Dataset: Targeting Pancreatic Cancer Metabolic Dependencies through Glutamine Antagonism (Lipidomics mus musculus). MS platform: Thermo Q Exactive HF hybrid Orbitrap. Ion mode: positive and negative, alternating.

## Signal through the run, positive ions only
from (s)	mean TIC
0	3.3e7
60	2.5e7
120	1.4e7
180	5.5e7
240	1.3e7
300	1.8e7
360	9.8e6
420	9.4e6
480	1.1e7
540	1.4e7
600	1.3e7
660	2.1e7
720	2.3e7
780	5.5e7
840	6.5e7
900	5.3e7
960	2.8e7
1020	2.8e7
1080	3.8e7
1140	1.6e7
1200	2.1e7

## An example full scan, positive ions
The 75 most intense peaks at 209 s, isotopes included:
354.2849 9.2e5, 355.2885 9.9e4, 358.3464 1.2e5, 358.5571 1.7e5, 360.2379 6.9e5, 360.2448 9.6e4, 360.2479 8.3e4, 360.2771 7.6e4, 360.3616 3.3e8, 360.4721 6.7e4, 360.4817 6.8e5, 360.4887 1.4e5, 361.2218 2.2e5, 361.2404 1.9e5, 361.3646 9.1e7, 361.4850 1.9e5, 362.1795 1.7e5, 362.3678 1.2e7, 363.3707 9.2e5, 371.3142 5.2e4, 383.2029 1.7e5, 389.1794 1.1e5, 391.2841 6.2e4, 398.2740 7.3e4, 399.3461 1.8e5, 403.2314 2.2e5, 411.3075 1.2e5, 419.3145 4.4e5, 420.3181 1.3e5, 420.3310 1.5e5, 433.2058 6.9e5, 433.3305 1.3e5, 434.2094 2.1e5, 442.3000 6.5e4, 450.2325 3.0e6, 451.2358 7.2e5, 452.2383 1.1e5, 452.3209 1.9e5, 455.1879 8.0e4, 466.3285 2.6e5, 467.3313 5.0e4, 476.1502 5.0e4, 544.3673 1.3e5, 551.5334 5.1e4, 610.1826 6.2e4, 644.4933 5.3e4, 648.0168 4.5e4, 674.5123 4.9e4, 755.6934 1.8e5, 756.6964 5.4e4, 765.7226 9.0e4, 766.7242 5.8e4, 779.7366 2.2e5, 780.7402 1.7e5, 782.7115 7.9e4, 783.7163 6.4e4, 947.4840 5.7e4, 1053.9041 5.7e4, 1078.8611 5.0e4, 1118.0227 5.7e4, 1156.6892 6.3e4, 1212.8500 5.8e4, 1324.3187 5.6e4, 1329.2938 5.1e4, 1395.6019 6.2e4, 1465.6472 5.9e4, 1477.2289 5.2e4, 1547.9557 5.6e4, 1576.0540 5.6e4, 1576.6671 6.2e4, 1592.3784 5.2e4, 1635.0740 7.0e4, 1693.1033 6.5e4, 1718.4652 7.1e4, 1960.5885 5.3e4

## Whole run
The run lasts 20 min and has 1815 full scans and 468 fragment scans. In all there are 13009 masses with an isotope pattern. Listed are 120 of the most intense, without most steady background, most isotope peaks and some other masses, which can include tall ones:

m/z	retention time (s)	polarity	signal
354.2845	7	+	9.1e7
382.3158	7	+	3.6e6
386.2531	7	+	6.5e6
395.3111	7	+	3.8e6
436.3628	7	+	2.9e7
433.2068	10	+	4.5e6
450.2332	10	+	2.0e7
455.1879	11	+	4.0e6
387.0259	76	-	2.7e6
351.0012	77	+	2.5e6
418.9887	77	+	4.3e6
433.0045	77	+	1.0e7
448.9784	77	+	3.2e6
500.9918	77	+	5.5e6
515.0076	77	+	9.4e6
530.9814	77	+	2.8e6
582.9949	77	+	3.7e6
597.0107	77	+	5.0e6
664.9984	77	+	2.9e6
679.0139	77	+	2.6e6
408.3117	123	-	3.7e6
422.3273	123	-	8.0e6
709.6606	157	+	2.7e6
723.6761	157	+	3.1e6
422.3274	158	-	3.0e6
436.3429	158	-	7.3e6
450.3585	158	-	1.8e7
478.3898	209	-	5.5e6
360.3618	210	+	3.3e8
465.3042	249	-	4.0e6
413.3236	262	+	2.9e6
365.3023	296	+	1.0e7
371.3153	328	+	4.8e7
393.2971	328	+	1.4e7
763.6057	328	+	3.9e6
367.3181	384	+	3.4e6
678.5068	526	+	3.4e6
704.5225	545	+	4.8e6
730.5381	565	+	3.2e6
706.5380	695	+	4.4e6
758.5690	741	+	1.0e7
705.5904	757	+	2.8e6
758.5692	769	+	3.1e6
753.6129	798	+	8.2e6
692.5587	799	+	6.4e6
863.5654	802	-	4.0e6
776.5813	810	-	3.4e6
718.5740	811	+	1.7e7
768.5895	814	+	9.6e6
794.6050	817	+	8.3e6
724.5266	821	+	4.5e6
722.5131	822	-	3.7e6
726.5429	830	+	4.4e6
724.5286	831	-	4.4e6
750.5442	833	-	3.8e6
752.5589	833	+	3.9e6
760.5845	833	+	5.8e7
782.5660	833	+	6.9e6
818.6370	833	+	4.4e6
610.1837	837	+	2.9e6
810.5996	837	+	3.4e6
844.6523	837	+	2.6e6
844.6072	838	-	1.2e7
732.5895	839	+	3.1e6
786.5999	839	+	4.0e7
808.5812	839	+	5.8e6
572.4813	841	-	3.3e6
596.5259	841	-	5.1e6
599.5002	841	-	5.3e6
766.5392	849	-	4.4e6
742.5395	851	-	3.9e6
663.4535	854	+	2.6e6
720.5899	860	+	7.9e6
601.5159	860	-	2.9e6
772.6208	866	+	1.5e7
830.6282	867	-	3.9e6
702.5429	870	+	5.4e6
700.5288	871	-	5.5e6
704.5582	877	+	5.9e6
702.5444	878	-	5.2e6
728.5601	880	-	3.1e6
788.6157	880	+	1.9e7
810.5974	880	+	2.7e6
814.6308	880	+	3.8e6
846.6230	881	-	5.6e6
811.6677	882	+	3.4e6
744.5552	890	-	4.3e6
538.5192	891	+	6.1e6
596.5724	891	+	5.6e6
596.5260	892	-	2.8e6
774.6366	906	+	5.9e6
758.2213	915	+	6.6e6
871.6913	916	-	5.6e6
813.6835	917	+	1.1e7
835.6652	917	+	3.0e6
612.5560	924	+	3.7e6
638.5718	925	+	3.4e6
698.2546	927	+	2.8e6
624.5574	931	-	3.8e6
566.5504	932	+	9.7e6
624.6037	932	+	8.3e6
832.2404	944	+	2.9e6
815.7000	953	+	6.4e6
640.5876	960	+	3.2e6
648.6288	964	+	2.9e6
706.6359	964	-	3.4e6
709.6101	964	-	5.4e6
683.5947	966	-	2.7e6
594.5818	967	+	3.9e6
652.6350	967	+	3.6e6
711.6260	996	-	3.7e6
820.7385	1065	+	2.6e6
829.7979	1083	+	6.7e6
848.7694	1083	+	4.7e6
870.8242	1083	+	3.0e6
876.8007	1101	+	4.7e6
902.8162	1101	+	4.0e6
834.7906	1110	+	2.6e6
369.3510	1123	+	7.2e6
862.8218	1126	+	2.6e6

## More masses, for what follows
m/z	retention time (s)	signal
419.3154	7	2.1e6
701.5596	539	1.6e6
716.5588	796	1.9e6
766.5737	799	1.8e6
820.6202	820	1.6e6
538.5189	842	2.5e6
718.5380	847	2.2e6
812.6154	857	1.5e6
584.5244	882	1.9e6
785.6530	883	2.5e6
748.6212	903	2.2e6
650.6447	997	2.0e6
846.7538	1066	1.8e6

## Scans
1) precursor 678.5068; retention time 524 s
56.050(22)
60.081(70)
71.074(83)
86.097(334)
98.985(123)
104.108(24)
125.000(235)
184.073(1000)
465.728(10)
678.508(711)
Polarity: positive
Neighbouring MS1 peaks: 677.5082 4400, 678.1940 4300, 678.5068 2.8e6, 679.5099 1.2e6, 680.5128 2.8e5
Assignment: Lipid: PC 28:0 (C36H72NO8P, [M+H]+).
Annotated peaks:
- m/z 678.508 C36H73NO8P+ (precursor)
- m/z 184.073 C5H15NO4P+
- m/z 125.000 C2H6O4P+
- m/z 98.985 H4O4P+
- m/z 86.097 C5H12N+
- m/z 60.081 C3H10N+

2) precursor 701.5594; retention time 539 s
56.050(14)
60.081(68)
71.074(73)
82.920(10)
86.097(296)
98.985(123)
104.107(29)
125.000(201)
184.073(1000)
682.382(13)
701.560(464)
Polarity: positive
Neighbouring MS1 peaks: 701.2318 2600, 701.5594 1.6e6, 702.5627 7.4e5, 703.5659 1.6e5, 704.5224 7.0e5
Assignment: [M+H]+ of SM 34:2;O2, C39H77N2O6P (rule-based lipid annotation).
Annotated peaks:
- m/z 701.560 C39H78N2O6P+ (precursor)
- m/z 184.073 C5H15NO4P+
- m/z 125.000 C2H6O4P+
- m/z 98.985 H4O4P+
- m/z 86.097 C5H12N+
- m/z 60.081 C3H10N+

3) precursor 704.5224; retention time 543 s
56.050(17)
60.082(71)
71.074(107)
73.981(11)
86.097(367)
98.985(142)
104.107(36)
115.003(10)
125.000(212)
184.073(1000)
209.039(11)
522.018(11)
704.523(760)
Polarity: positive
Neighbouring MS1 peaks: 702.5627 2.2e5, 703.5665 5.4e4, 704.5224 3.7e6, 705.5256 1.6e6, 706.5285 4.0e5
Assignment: Level 3: PC 30:1 | C38H74NO8P | [M+H]+.
Annotated peaks:
- m/z 704.523 C38H75NO8P+ (precursor)
- m/z 184.073 C5H15NO4P+
- m/z 125.000 C2H6O4P+
- m/z 98.985 H4O4P+
- m/z 86.097 C5H12N+
- m/z 60.082 C3H10N+

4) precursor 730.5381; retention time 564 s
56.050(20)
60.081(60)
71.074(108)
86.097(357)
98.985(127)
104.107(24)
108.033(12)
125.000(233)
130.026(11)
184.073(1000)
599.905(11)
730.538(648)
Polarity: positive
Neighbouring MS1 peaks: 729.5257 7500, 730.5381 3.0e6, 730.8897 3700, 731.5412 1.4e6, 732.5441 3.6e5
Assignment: [M+H]+ of PC 32:2, C40H76NO8P (rule-based lipid annotation).
Annotated peaks:
- m/z 730.538 C40H77NO8P+ (precursor)
- m/z 184.073 C5H15NO4P+
- m/z 125.000 C2H6O4P+
- m/z 98.985 H4O4P+
- m/z 86.097 C5H12N+
- m/z 60.081 C3H10N+

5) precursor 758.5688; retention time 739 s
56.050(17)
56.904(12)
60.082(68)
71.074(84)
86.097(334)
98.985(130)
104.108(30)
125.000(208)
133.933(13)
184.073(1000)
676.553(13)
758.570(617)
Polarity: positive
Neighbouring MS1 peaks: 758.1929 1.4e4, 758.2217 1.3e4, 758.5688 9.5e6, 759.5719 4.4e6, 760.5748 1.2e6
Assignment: Level 3: PC 34:2 | C42H80NO8P | [M+H]+.
Annotated peaks:
- m/z 758.570 C42H81NO8P+ (precursor)
- m/z 184.073 C5H15NO4P+
- m/z 125.000 C2H6O4P+
- m/z 98.985 H4O4P+
- m/z 86.097 C5H12N+
- m/z 60.082 C3H10N+

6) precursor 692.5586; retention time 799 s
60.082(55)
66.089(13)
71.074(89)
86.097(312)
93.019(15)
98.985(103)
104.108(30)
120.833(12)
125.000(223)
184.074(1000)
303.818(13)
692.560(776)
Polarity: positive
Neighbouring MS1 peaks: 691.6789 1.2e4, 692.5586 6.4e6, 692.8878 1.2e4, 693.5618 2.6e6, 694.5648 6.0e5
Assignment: Level 3: PC O-30:0 | C38H78NO7P | [M+H]+.
Annotated peaks:
- m/z 692.560 C38H79NO7P+ (precursor)
- m/z 184.074 C5H15NO4P+
- m/z 125.000 C2H6O4P+
- m/z 98.985 H4O4P+
- m/z 86.097 C5H12N+
- m/z 60.082 C3H10N+

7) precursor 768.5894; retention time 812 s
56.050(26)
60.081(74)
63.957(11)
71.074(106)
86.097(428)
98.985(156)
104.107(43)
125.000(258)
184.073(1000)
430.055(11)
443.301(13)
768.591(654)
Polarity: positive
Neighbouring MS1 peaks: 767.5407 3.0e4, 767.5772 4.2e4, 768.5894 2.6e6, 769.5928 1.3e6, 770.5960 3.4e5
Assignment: Lipid: PC O-36:4 (C44H82NO7P, [M+H]+).
Annotated peaks:
- m/z 768.591 C44H83NO7P+ (precursor)
- m/z 184.073 C5H15NO4P+
- m/z 125.000 C2H6O4P+
- m/z 104.107 C5H14NO+
- m/z 98.985 H4O4P+
- m/z 86.097 C5H12N+
- m/z 60.081 C3H10N+

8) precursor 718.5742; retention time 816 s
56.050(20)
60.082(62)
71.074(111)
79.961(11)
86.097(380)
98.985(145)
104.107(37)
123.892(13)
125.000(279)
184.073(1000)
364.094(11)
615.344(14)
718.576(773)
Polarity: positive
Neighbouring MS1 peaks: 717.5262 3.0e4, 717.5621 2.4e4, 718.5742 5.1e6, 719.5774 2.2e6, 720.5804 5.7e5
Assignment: Level 3: PC O-32:1 | C40H80NO7P | [M+H]+.
Annotated peaks:
- m/z 718.576 C40H81NO7P+ (precursor)
- m/z 184.073 C5H15NO4P+
- m/z 125.000 C2H6O4P+
- m/z 98.985 H4O4P+
- m/z 86.097 C5H12N+
- m/z 60.082 C3H10N+

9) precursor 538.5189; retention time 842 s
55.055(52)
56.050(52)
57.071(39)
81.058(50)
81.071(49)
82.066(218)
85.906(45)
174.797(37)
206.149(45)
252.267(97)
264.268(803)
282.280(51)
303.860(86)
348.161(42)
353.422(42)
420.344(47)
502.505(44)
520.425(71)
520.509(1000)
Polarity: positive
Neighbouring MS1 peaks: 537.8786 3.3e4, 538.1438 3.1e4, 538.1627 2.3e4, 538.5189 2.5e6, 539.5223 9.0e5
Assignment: Fragments are those of a ceramide. Mass fits Cer 18:1;O2/16:0, C34H67NO3, as [M+H]+.
Annotated peaks:
- m/z 282.280 C18H36NO+
- m/z 82.066 C5H8N+
- m/z 81.071 C6H9+
- m/z 56.050 C3H6N+
- m/z 55.055 C4H7+

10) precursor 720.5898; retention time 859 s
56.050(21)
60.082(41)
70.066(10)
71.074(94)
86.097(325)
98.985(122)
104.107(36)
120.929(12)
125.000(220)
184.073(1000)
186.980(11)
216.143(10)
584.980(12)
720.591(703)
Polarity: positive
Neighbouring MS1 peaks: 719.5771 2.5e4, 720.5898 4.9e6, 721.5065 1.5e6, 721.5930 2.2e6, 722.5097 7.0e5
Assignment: Level 3: PC O-32:0 | C40H82NO7P | [M+H]+. Sum composition; the individual chains are not resolved.
Annotated peaks:
- m/z 720.591 C40H83NO7P+ (precursor)
- m/z 184.073 C5H15NO4P+
- m/z 125.000 C2H6O4P+
- m/z 98.985 H4O4P+
- m/z 86.097 C5H12N+
- m/z 60.082 C3H10N+

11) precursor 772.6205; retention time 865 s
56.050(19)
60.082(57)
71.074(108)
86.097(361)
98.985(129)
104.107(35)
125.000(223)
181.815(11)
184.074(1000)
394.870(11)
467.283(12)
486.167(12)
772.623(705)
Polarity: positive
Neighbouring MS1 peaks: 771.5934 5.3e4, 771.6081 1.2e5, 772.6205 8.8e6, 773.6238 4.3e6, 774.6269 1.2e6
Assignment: Level 3: PC O-36:2 | C44H86NO7P | [M+H]+. Only the total of carbons and double bonds is known.
Annotated peaks:
- m/z 772.623 C44H87NO7P+ (precursor)
- m/z 184.074 C5H15NO4P+
- m/z 125.000 C2H6O4P+
- m/z 98.985 H4O4P+
- m/z 86.097 C5H12N+
- m/z 60.082 C3H10N+

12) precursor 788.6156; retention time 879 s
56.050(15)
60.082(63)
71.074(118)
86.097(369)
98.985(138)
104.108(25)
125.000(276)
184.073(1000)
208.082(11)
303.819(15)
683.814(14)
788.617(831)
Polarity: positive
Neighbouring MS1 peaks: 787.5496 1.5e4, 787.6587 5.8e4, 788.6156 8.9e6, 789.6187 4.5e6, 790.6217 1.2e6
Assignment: Fragments are those of a phosphatidylcholine. Mass fits PC 36:1, C44H86NO8P, as [M+H]+.
Annotated peaks:
- m/z 788.617 C44H87NO8P+ (precursor)
- m/z 184.073 C5H15NO4P+
- m/z 125.000 C2H6O4P+
- m/z 98.985 H4O4P+
- m/z 86.097 C5H12N+
- m/z 60.082 C3H10N+

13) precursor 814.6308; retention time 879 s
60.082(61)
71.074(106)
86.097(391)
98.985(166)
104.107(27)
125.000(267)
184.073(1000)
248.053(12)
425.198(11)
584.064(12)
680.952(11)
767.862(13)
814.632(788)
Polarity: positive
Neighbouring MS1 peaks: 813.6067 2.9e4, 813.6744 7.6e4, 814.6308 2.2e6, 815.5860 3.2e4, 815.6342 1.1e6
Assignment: Lipid: PC 38:2 (C46H88NO8P, [M+H]+).
Annotated peaks:
- m/z 814.632 C46H89NO8P+ (precursor)
- m/z 184.073 C5H15NO4P+
- m/z 125.000 C2H6O4P+
- m/z 98.985 H4O4P+
- m/z 86.097 C5H12N+
- m/z 60.082 C3H10N+

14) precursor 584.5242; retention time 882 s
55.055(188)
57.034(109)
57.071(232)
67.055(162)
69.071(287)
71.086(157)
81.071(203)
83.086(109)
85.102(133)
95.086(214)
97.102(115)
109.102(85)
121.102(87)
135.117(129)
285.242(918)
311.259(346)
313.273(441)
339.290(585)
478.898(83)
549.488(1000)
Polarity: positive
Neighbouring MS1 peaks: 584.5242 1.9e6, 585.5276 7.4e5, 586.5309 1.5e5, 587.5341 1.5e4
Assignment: Fragments are those of a diacylglycerol. Mass fits DG 32:1, C35H66O5, as [M+NH4]+. Sum composition; the individual chains are not resolved.
Annotated peaks:
- m/z 311.259 C19H35O3+
- m/z 135.117 C10H15+
- m/z 121.102 C9H13+
- m/z 109.102 C8H13+
- m/z 97.102 C7H13+
- m/z 95.086 C7H11+
- m/z 85.102 C6H13+
- m/z 83.086 C6H11+
- m/z 81.071 C6H9+
- m/z 71.086 C5H11+
- m/z 69.071 C5H9+
- m/z 67.055 C5H7+
- m/z 57.071 C4H9+
- m/z 57.034 C3H5O+
- m/z 55.055 C4H7+

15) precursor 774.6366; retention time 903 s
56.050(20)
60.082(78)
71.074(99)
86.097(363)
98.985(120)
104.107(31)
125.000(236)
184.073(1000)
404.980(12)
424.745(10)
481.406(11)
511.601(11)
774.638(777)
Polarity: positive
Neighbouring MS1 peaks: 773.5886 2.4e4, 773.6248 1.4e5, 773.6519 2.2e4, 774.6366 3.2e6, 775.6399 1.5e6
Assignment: [M+H]+ of PC O-36:1, C44H88NO7P (rule-based lipid annotation).
Annotated peaks:
- m/z 774.638 C44H89NO7P+ (precursor)
- m/z 184.073 C5H15NO4P+
- m/z 125.000 C2H6O4P+
- m/z 98.985 H4O4P+
- m/z 86.097 C5H12N+
- m/z 60.082 C3H10N+

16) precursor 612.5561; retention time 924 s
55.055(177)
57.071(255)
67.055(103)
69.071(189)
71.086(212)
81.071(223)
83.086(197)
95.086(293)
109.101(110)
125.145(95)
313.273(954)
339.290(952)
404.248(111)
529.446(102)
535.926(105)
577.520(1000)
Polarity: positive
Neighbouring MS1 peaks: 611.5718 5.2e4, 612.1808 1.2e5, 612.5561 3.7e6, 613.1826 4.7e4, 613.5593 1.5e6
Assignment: [M+NH4]+ of DG 16:0_18:1, C37H70O5 (rule-based lipid annotation).
Annotated peaks:
- m/z 577.520 C37H69O4+ (H2O + NH3 lost)
- m/z 339.290 C21H39O3+
- m/z 109.101 C8H13+
- m/z 95.086 C7H11+
- m/z 83.086 C6H11+
- m/z 81.071 C6H9+
- m/z 71.086 C5H11+
- m/z 69.071 C5H9+
- m/z 67.055 C5H7+
- m/z 57.071 C4H9+
- m/z 55.055 C4H7+

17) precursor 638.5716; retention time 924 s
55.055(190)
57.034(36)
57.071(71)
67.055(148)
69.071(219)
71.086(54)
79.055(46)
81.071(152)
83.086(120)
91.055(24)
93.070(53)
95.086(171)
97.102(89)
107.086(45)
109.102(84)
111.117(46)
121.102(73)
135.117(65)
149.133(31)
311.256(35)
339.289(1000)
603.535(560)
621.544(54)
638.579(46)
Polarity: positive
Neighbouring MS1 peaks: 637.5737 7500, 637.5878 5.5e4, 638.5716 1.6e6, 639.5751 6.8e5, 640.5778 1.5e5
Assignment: DG 18:1_18:1, C39H72O5, [M+NH4]+; diacylglycerol by its class-specific fragments.
Annotated peaks:
- m/z 638.579 C39H76NO5+ (precursor)
- m/z 135.117 C10H15+
- m/z 121.102 C9H13+
- m/z 111.117 C8H15+
- m/z 109.102 C8H13+
- m/z 107.086 C8H11+
- m/z 97.102 C7H13+
- m/z 95.086 C7H11+
- m/z 93.070 C7H9+
- m/z 83.086 C6H11+
- m/z 81.071 C6H9+
- m/z 79.055 C6H7+
- m/z 71.086 C5H11+
- m/z 69.071 C5H9+
- m/z 67.055 C5H7+
- m/z 57.071 C4H9+
- m/z 55.055 C4H7+

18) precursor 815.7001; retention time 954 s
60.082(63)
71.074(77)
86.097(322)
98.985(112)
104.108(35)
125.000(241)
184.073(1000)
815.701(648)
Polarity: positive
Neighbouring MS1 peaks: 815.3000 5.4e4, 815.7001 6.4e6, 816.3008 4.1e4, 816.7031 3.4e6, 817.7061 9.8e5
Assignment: [M+H]+ of SM 42:1;O2, C47H95N2O6P (rule-based lipid annotation). Sum composition; the individual chains are not resolved.
Annotated peaks:
- m/z 815.701 C47H96N2O6P+ (precursor)
- m/z 184.073 C5H15NO4P+
- m/z 125.000 C2H6O4P+
- m/z 98.985 H4O4P+
- m/z 86.097 C5H12N+
- m/z 60.082 C3H10N+

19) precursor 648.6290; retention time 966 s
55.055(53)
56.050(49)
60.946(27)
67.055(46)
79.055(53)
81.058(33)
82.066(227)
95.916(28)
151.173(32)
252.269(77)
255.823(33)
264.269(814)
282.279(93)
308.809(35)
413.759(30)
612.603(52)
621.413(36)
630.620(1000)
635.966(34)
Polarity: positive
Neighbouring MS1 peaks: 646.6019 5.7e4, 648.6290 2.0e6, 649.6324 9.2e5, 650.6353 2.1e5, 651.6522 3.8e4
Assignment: [M+H]+ of Cer 18:1;O2/24:1, C42H81NO3 (rule-based lipid annotation).
Annotated peaks:
- m/z 630.620 C42H80NO2+ (H2O lost)
- m/z 82.066 C5H8N+
- m/z 79.055 C6H7+
- m/z 67.055 C5H7+
- m/z 56.050 C3H6N+
- m/z 55.055 C4H7+

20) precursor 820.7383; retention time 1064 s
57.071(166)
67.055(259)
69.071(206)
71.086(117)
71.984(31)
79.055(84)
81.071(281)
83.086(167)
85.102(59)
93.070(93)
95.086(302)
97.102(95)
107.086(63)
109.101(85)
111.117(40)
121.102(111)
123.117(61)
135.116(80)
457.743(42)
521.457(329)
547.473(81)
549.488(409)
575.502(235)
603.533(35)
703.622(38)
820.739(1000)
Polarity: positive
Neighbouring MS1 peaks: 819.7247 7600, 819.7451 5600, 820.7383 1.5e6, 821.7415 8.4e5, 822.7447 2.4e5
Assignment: Lipid: TG 48:2 (C51H94O6, [M+NH4]+).
Annotated peaks:
- m/z 820.739 C51H98NO6+ (precursor)
- m/z 547.473 C35H63O4+
- m/z 123.117 C9H15+
- m/z 121.102 C9H13+
- m/z 111.117 C8H15+
- m/z 109.101 C8H13+
- m/z 107.086 C8H11+
- m/z 97.102 C7H13+
- m/z 95.086 C7H11+
- m/z 93.070 C7H9+
- m/z 85.102 C6H13+
- m/z 83.086 C6H11+
- m/z 81.071 C6H9+
- m/z 79.055 C6H7+
- m/z 71.086 C5H11+
- m/z 69.071 C5H9+
- m/z 67.055 C5H7+
- m/z 57.071 C4H9+

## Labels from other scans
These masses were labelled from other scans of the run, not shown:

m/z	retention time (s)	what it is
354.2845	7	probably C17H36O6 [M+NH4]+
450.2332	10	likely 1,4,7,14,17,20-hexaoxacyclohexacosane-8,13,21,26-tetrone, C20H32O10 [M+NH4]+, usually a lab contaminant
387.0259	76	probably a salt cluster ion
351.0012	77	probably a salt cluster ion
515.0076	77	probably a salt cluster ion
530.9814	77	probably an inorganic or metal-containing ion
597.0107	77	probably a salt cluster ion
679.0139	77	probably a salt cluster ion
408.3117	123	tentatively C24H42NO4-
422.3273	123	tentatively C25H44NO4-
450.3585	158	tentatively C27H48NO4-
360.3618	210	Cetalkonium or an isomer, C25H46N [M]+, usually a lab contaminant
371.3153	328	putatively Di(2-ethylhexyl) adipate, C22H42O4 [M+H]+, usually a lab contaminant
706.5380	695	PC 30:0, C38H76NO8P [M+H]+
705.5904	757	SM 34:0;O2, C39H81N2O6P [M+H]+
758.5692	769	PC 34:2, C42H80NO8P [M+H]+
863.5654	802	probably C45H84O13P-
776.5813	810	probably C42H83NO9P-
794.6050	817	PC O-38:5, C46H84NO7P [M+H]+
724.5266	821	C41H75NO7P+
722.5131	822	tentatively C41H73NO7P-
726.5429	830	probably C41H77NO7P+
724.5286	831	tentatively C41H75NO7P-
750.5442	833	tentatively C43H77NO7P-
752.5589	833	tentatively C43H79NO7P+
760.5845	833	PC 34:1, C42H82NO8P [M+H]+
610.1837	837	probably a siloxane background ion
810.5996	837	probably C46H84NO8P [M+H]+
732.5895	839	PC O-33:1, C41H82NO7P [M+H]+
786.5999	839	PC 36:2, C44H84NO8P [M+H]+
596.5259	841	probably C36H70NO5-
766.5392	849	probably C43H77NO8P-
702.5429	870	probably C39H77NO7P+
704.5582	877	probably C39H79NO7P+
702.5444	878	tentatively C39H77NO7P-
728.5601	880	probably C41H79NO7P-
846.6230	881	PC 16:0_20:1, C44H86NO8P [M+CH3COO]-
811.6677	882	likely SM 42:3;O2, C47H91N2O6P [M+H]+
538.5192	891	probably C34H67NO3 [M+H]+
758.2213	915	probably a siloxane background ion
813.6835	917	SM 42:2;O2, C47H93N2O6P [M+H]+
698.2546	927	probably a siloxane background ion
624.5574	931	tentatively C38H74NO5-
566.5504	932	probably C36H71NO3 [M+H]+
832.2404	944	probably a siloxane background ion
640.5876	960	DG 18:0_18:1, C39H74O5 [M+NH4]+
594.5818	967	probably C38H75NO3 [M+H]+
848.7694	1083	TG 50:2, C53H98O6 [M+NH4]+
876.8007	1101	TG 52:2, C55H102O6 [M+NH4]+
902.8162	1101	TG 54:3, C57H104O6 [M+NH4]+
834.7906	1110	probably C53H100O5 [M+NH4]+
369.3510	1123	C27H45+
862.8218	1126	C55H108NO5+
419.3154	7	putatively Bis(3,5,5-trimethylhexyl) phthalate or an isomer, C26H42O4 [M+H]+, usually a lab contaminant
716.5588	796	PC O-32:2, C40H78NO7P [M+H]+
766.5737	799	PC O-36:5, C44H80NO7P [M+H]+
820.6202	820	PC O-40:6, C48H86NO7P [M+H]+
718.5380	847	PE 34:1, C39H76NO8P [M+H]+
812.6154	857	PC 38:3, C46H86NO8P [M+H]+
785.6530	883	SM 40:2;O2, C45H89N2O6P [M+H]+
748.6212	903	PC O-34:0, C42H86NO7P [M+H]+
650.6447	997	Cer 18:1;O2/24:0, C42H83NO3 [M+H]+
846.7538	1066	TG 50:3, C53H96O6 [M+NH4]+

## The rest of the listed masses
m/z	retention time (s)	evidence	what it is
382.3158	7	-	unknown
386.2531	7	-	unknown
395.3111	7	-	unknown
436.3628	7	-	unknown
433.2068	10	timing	probably [M+H]+ of the molecule that gives 450.2332 (C20H32O10), usually a lab contaminant
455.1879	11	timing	probably [M+Na]+ of the molecule that gives 450.2332 (C20H32O10), usually a lab contaminant
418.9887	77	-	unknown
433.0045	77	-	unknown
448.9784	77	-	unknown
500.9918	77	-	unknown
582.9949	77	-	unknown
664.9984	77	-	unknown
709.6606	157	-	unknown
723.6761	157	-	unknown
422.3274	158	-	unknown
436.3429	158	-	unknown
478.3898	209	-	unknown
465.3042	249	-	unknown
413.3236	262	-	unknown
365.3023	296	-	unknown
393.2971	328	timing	probably [M+Na]+ of the molecule that gives 371.3153 (putatively Di(2-ethylhexyl) adipate), usually a lab contaminant
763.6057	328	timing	probably [2M+Na]+ of the molecule that gives 371.3153 (putatively Di(2-ethylhexyl) adipate), usually a lab contaminant
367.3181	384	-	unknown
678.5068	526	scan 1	PC 28:0, C36H72NO8P [M+H]+
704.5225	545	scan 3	PC 30:1, C38H74NO8P [M+H]+
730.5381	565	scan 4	PC 32:2, C40H76NO8P [M+H]+
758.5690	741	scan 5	PC 34:2, C42H80NO8P [M+H]+
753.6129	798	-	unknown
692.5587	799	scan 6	PC O-30:0, C38H78NO7P [M+H]+
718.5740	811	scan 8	PC O-32:1, C40H80NO7P [M+H]+
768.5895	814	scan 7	PC O-36:4, C44H82NO7P [M+H]+
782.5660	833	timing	probably [M+Na]+ of the molecule that gives 760.5845 (PC 34:1)
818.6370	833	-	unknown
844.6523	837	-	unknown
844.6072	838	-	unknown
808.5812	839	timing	probably [M+Na]+ of the molecule that gives 786.5999 (PC 36:2)
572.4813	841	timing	probably [M+Cl]- of the molecule that gives 596.5259 (C34H67NO3)
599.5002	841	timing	probably [M+NO3]- of the molecule that gives 596.5259 (C34H67NO3)
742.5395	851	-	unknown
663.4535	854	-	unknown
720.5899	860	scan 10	PC O-32:0, C40H82NO7P [M+H]+
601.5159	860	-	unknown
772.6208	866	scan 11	PC O-36:2, C44H86NO7P [M+H]+
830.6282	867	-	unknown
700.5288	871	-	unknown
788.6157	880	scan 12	PC 36:1, C44H86NO8P [M+H]+
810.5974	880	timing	probably [M+Na]+ of the molecule that gives 788.6157 (PC 36:1)
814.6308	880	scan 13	PC 38:2, C46H88NO8P [M+H]+
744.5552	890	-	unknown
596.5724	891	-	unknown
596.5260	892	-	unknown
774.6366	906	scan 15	PC O-36:1, C44H88NO7P [M+H]+
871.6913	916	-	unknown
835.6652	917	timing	probably [M+Na]+ of the molecule that gives 813.6835 (SM 42:2;O2)
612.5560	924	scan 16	DG 16:0_18:1, C37H70O5 [M+NH4]+
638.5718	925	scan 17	DG 18:1_18:1, C39H72O5 [M+NH4]+
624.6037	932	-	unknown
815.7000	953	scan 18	SM 42:1;O2, C47H95N2O6P [M+H]+
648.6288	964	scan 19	Cer 18:1;O2/24:1, C42H81NO3 [M+H]+
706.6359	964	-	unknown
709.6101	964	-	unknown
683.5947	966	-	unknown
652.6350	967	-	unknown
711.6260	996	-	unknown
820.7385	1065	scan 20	TG 48:2, C51H94O6 [M+NH4]+
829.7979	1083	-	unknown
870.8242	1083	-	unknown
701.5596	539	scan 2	SM 34:2;O2, C39H77N2O6P [M+H]+
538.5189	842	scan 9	Cer 18:1;O2/16:0, C34H67NO3 [M+H]+
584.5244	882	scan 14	DG 32:1, C35H66O5 [M+NH4]+

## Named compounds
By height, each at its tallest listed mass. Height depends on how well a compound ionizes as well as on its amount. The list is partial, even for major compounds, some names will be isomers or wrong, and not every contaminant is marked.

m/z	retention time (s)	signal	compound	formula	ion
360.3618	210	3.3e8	Cetalkonium or an isomer, usually a lab contaminant	C25H46N	[M]+
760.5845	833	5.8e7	PC 34:1	C42H82NO8P	[M+H]+
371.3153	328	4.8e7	putatively Di(2-ethylhexyl) adipate, usually a lab contaminant	C22H42O4	[M+H]+
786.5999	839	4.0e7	PC 36:2	C44H84NO8P	[M+H]+
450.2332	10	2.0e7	likely 1,4,7,14,17,20-hexaoxacyclohexacosane-8,13,21,26-tetrone, usually a lab contaminant	C20H32O10	[M+NH4]+
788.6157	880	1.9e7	PC 36:1	C44H86NO8P	[M+H]+
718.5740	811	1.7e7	PC O-32:1	C40H80NO7P	[M+H]+
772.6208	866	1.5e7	PC O-36:2	C44H86NO7P	[M+H]+
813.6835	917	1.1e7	SM 42:2;O2	C47H93N2O6P	[M+H]+
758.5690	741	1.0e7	PC 34:2	C42H80NO8P	[M+H]+
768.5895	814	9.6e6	PC O-36:4	C44H82NO7P	[M+H]+
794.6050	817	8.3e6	PC O-38:5	C46H84NO7P	[M+H]+
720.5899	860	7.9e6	PC O-32:0	C40H82NO7P	[M+H]+
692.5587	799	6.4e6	PC O-30:0	C38H78NO7P	[M+H]+
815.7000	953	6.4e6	SM 42:1;O2	C47H95N2O6P	[M+H]+
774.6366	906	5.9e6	PC O-36:1	C44H88NO7P	[M+H]+
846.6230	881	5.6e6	PC 16:0_20:1	C44H86NO8P	[M+CH3COO]-
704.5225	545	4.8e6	PC 30:1	C38H74NO8P	[M+H]+
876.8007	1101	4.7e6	TG 52:2	C55H102O6	[M+NH4]+
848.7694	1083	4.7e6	TG 50:2	C53H98O6	[M+NH4]+
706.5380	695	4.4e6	PC 30:0	C38H76NO8P	[M+H]+
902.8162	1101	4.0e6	TG 54:3	C57H104O6	[M+NH4]+
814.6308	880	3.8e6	PC 38:2	C46H88NO8P	[M+H]+
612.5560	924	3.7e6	DG 16:0_18:1	C37H70O5	[M+NH4]+
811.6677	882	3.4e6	likely SM 42:3;O2	C47H91N2O6P	[M+H]+
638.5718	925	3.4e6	DG 18:1_18:1	C39H72O5	[M+NH4]+
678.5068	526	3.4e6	PC 28:0	C36H72NO8P	[M+H]+
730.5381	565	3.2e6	PC 32:2	C40H76NO8P	[M+H]+
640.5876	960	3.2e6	DG 18:0_18:1	C39H74O5	[M+NH4]+
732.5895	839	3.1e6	PC O-33:1	C41H82NO7P	[M+H]+
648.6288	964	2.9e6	Cer 18:1;O2/24:1	C42H81NO3	[M+H]+
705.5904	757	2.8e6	SM 34:0;O2	C39H81N2O6P	[M+H]+
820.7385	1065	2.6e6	TG 48:2	C51H94O6	[M+NH4]+
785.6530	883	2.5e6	SM 40:2;O2	C45H89N2O6P	[M+H]+
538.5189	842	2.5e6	Cer 18:1;O2/16:0	C34H67NO3	[M+H]+
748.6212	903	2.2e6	PC O-34:0	C42H86NO7P	[M+H]+
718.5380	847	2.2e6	PE 34:1	C39H76NO8P	[M+H]+
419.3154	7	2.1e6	putatively Bis(3,5,5-trimethylhexyl) phthalate or an isomer, usually a lab contaminant	C26H42O4	[M+H]+
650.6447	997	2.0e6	Cer 18:1;O2/24:0	C42H83NO3	[M+H]+
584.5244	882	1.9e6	DG 32:1	C35H66O5	[M+NH4]+
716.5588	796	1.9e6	PC O-32:2	C40H78NO7P	[M+H]+
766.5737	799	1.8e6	PC O-36:5	C44H80NO7P	[M+H]+
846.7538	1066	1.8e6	TG 50:3	C53H96O6	[M+NH4]+
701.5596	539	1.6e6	SM 34:2;O2	C39H77N2O6P	[M+H]+
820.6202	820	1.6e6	PC O-40:6	C48H86NO7P	[M+H]+
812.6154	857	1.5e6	PC 38:3	C46H86NO8P	[M+H]+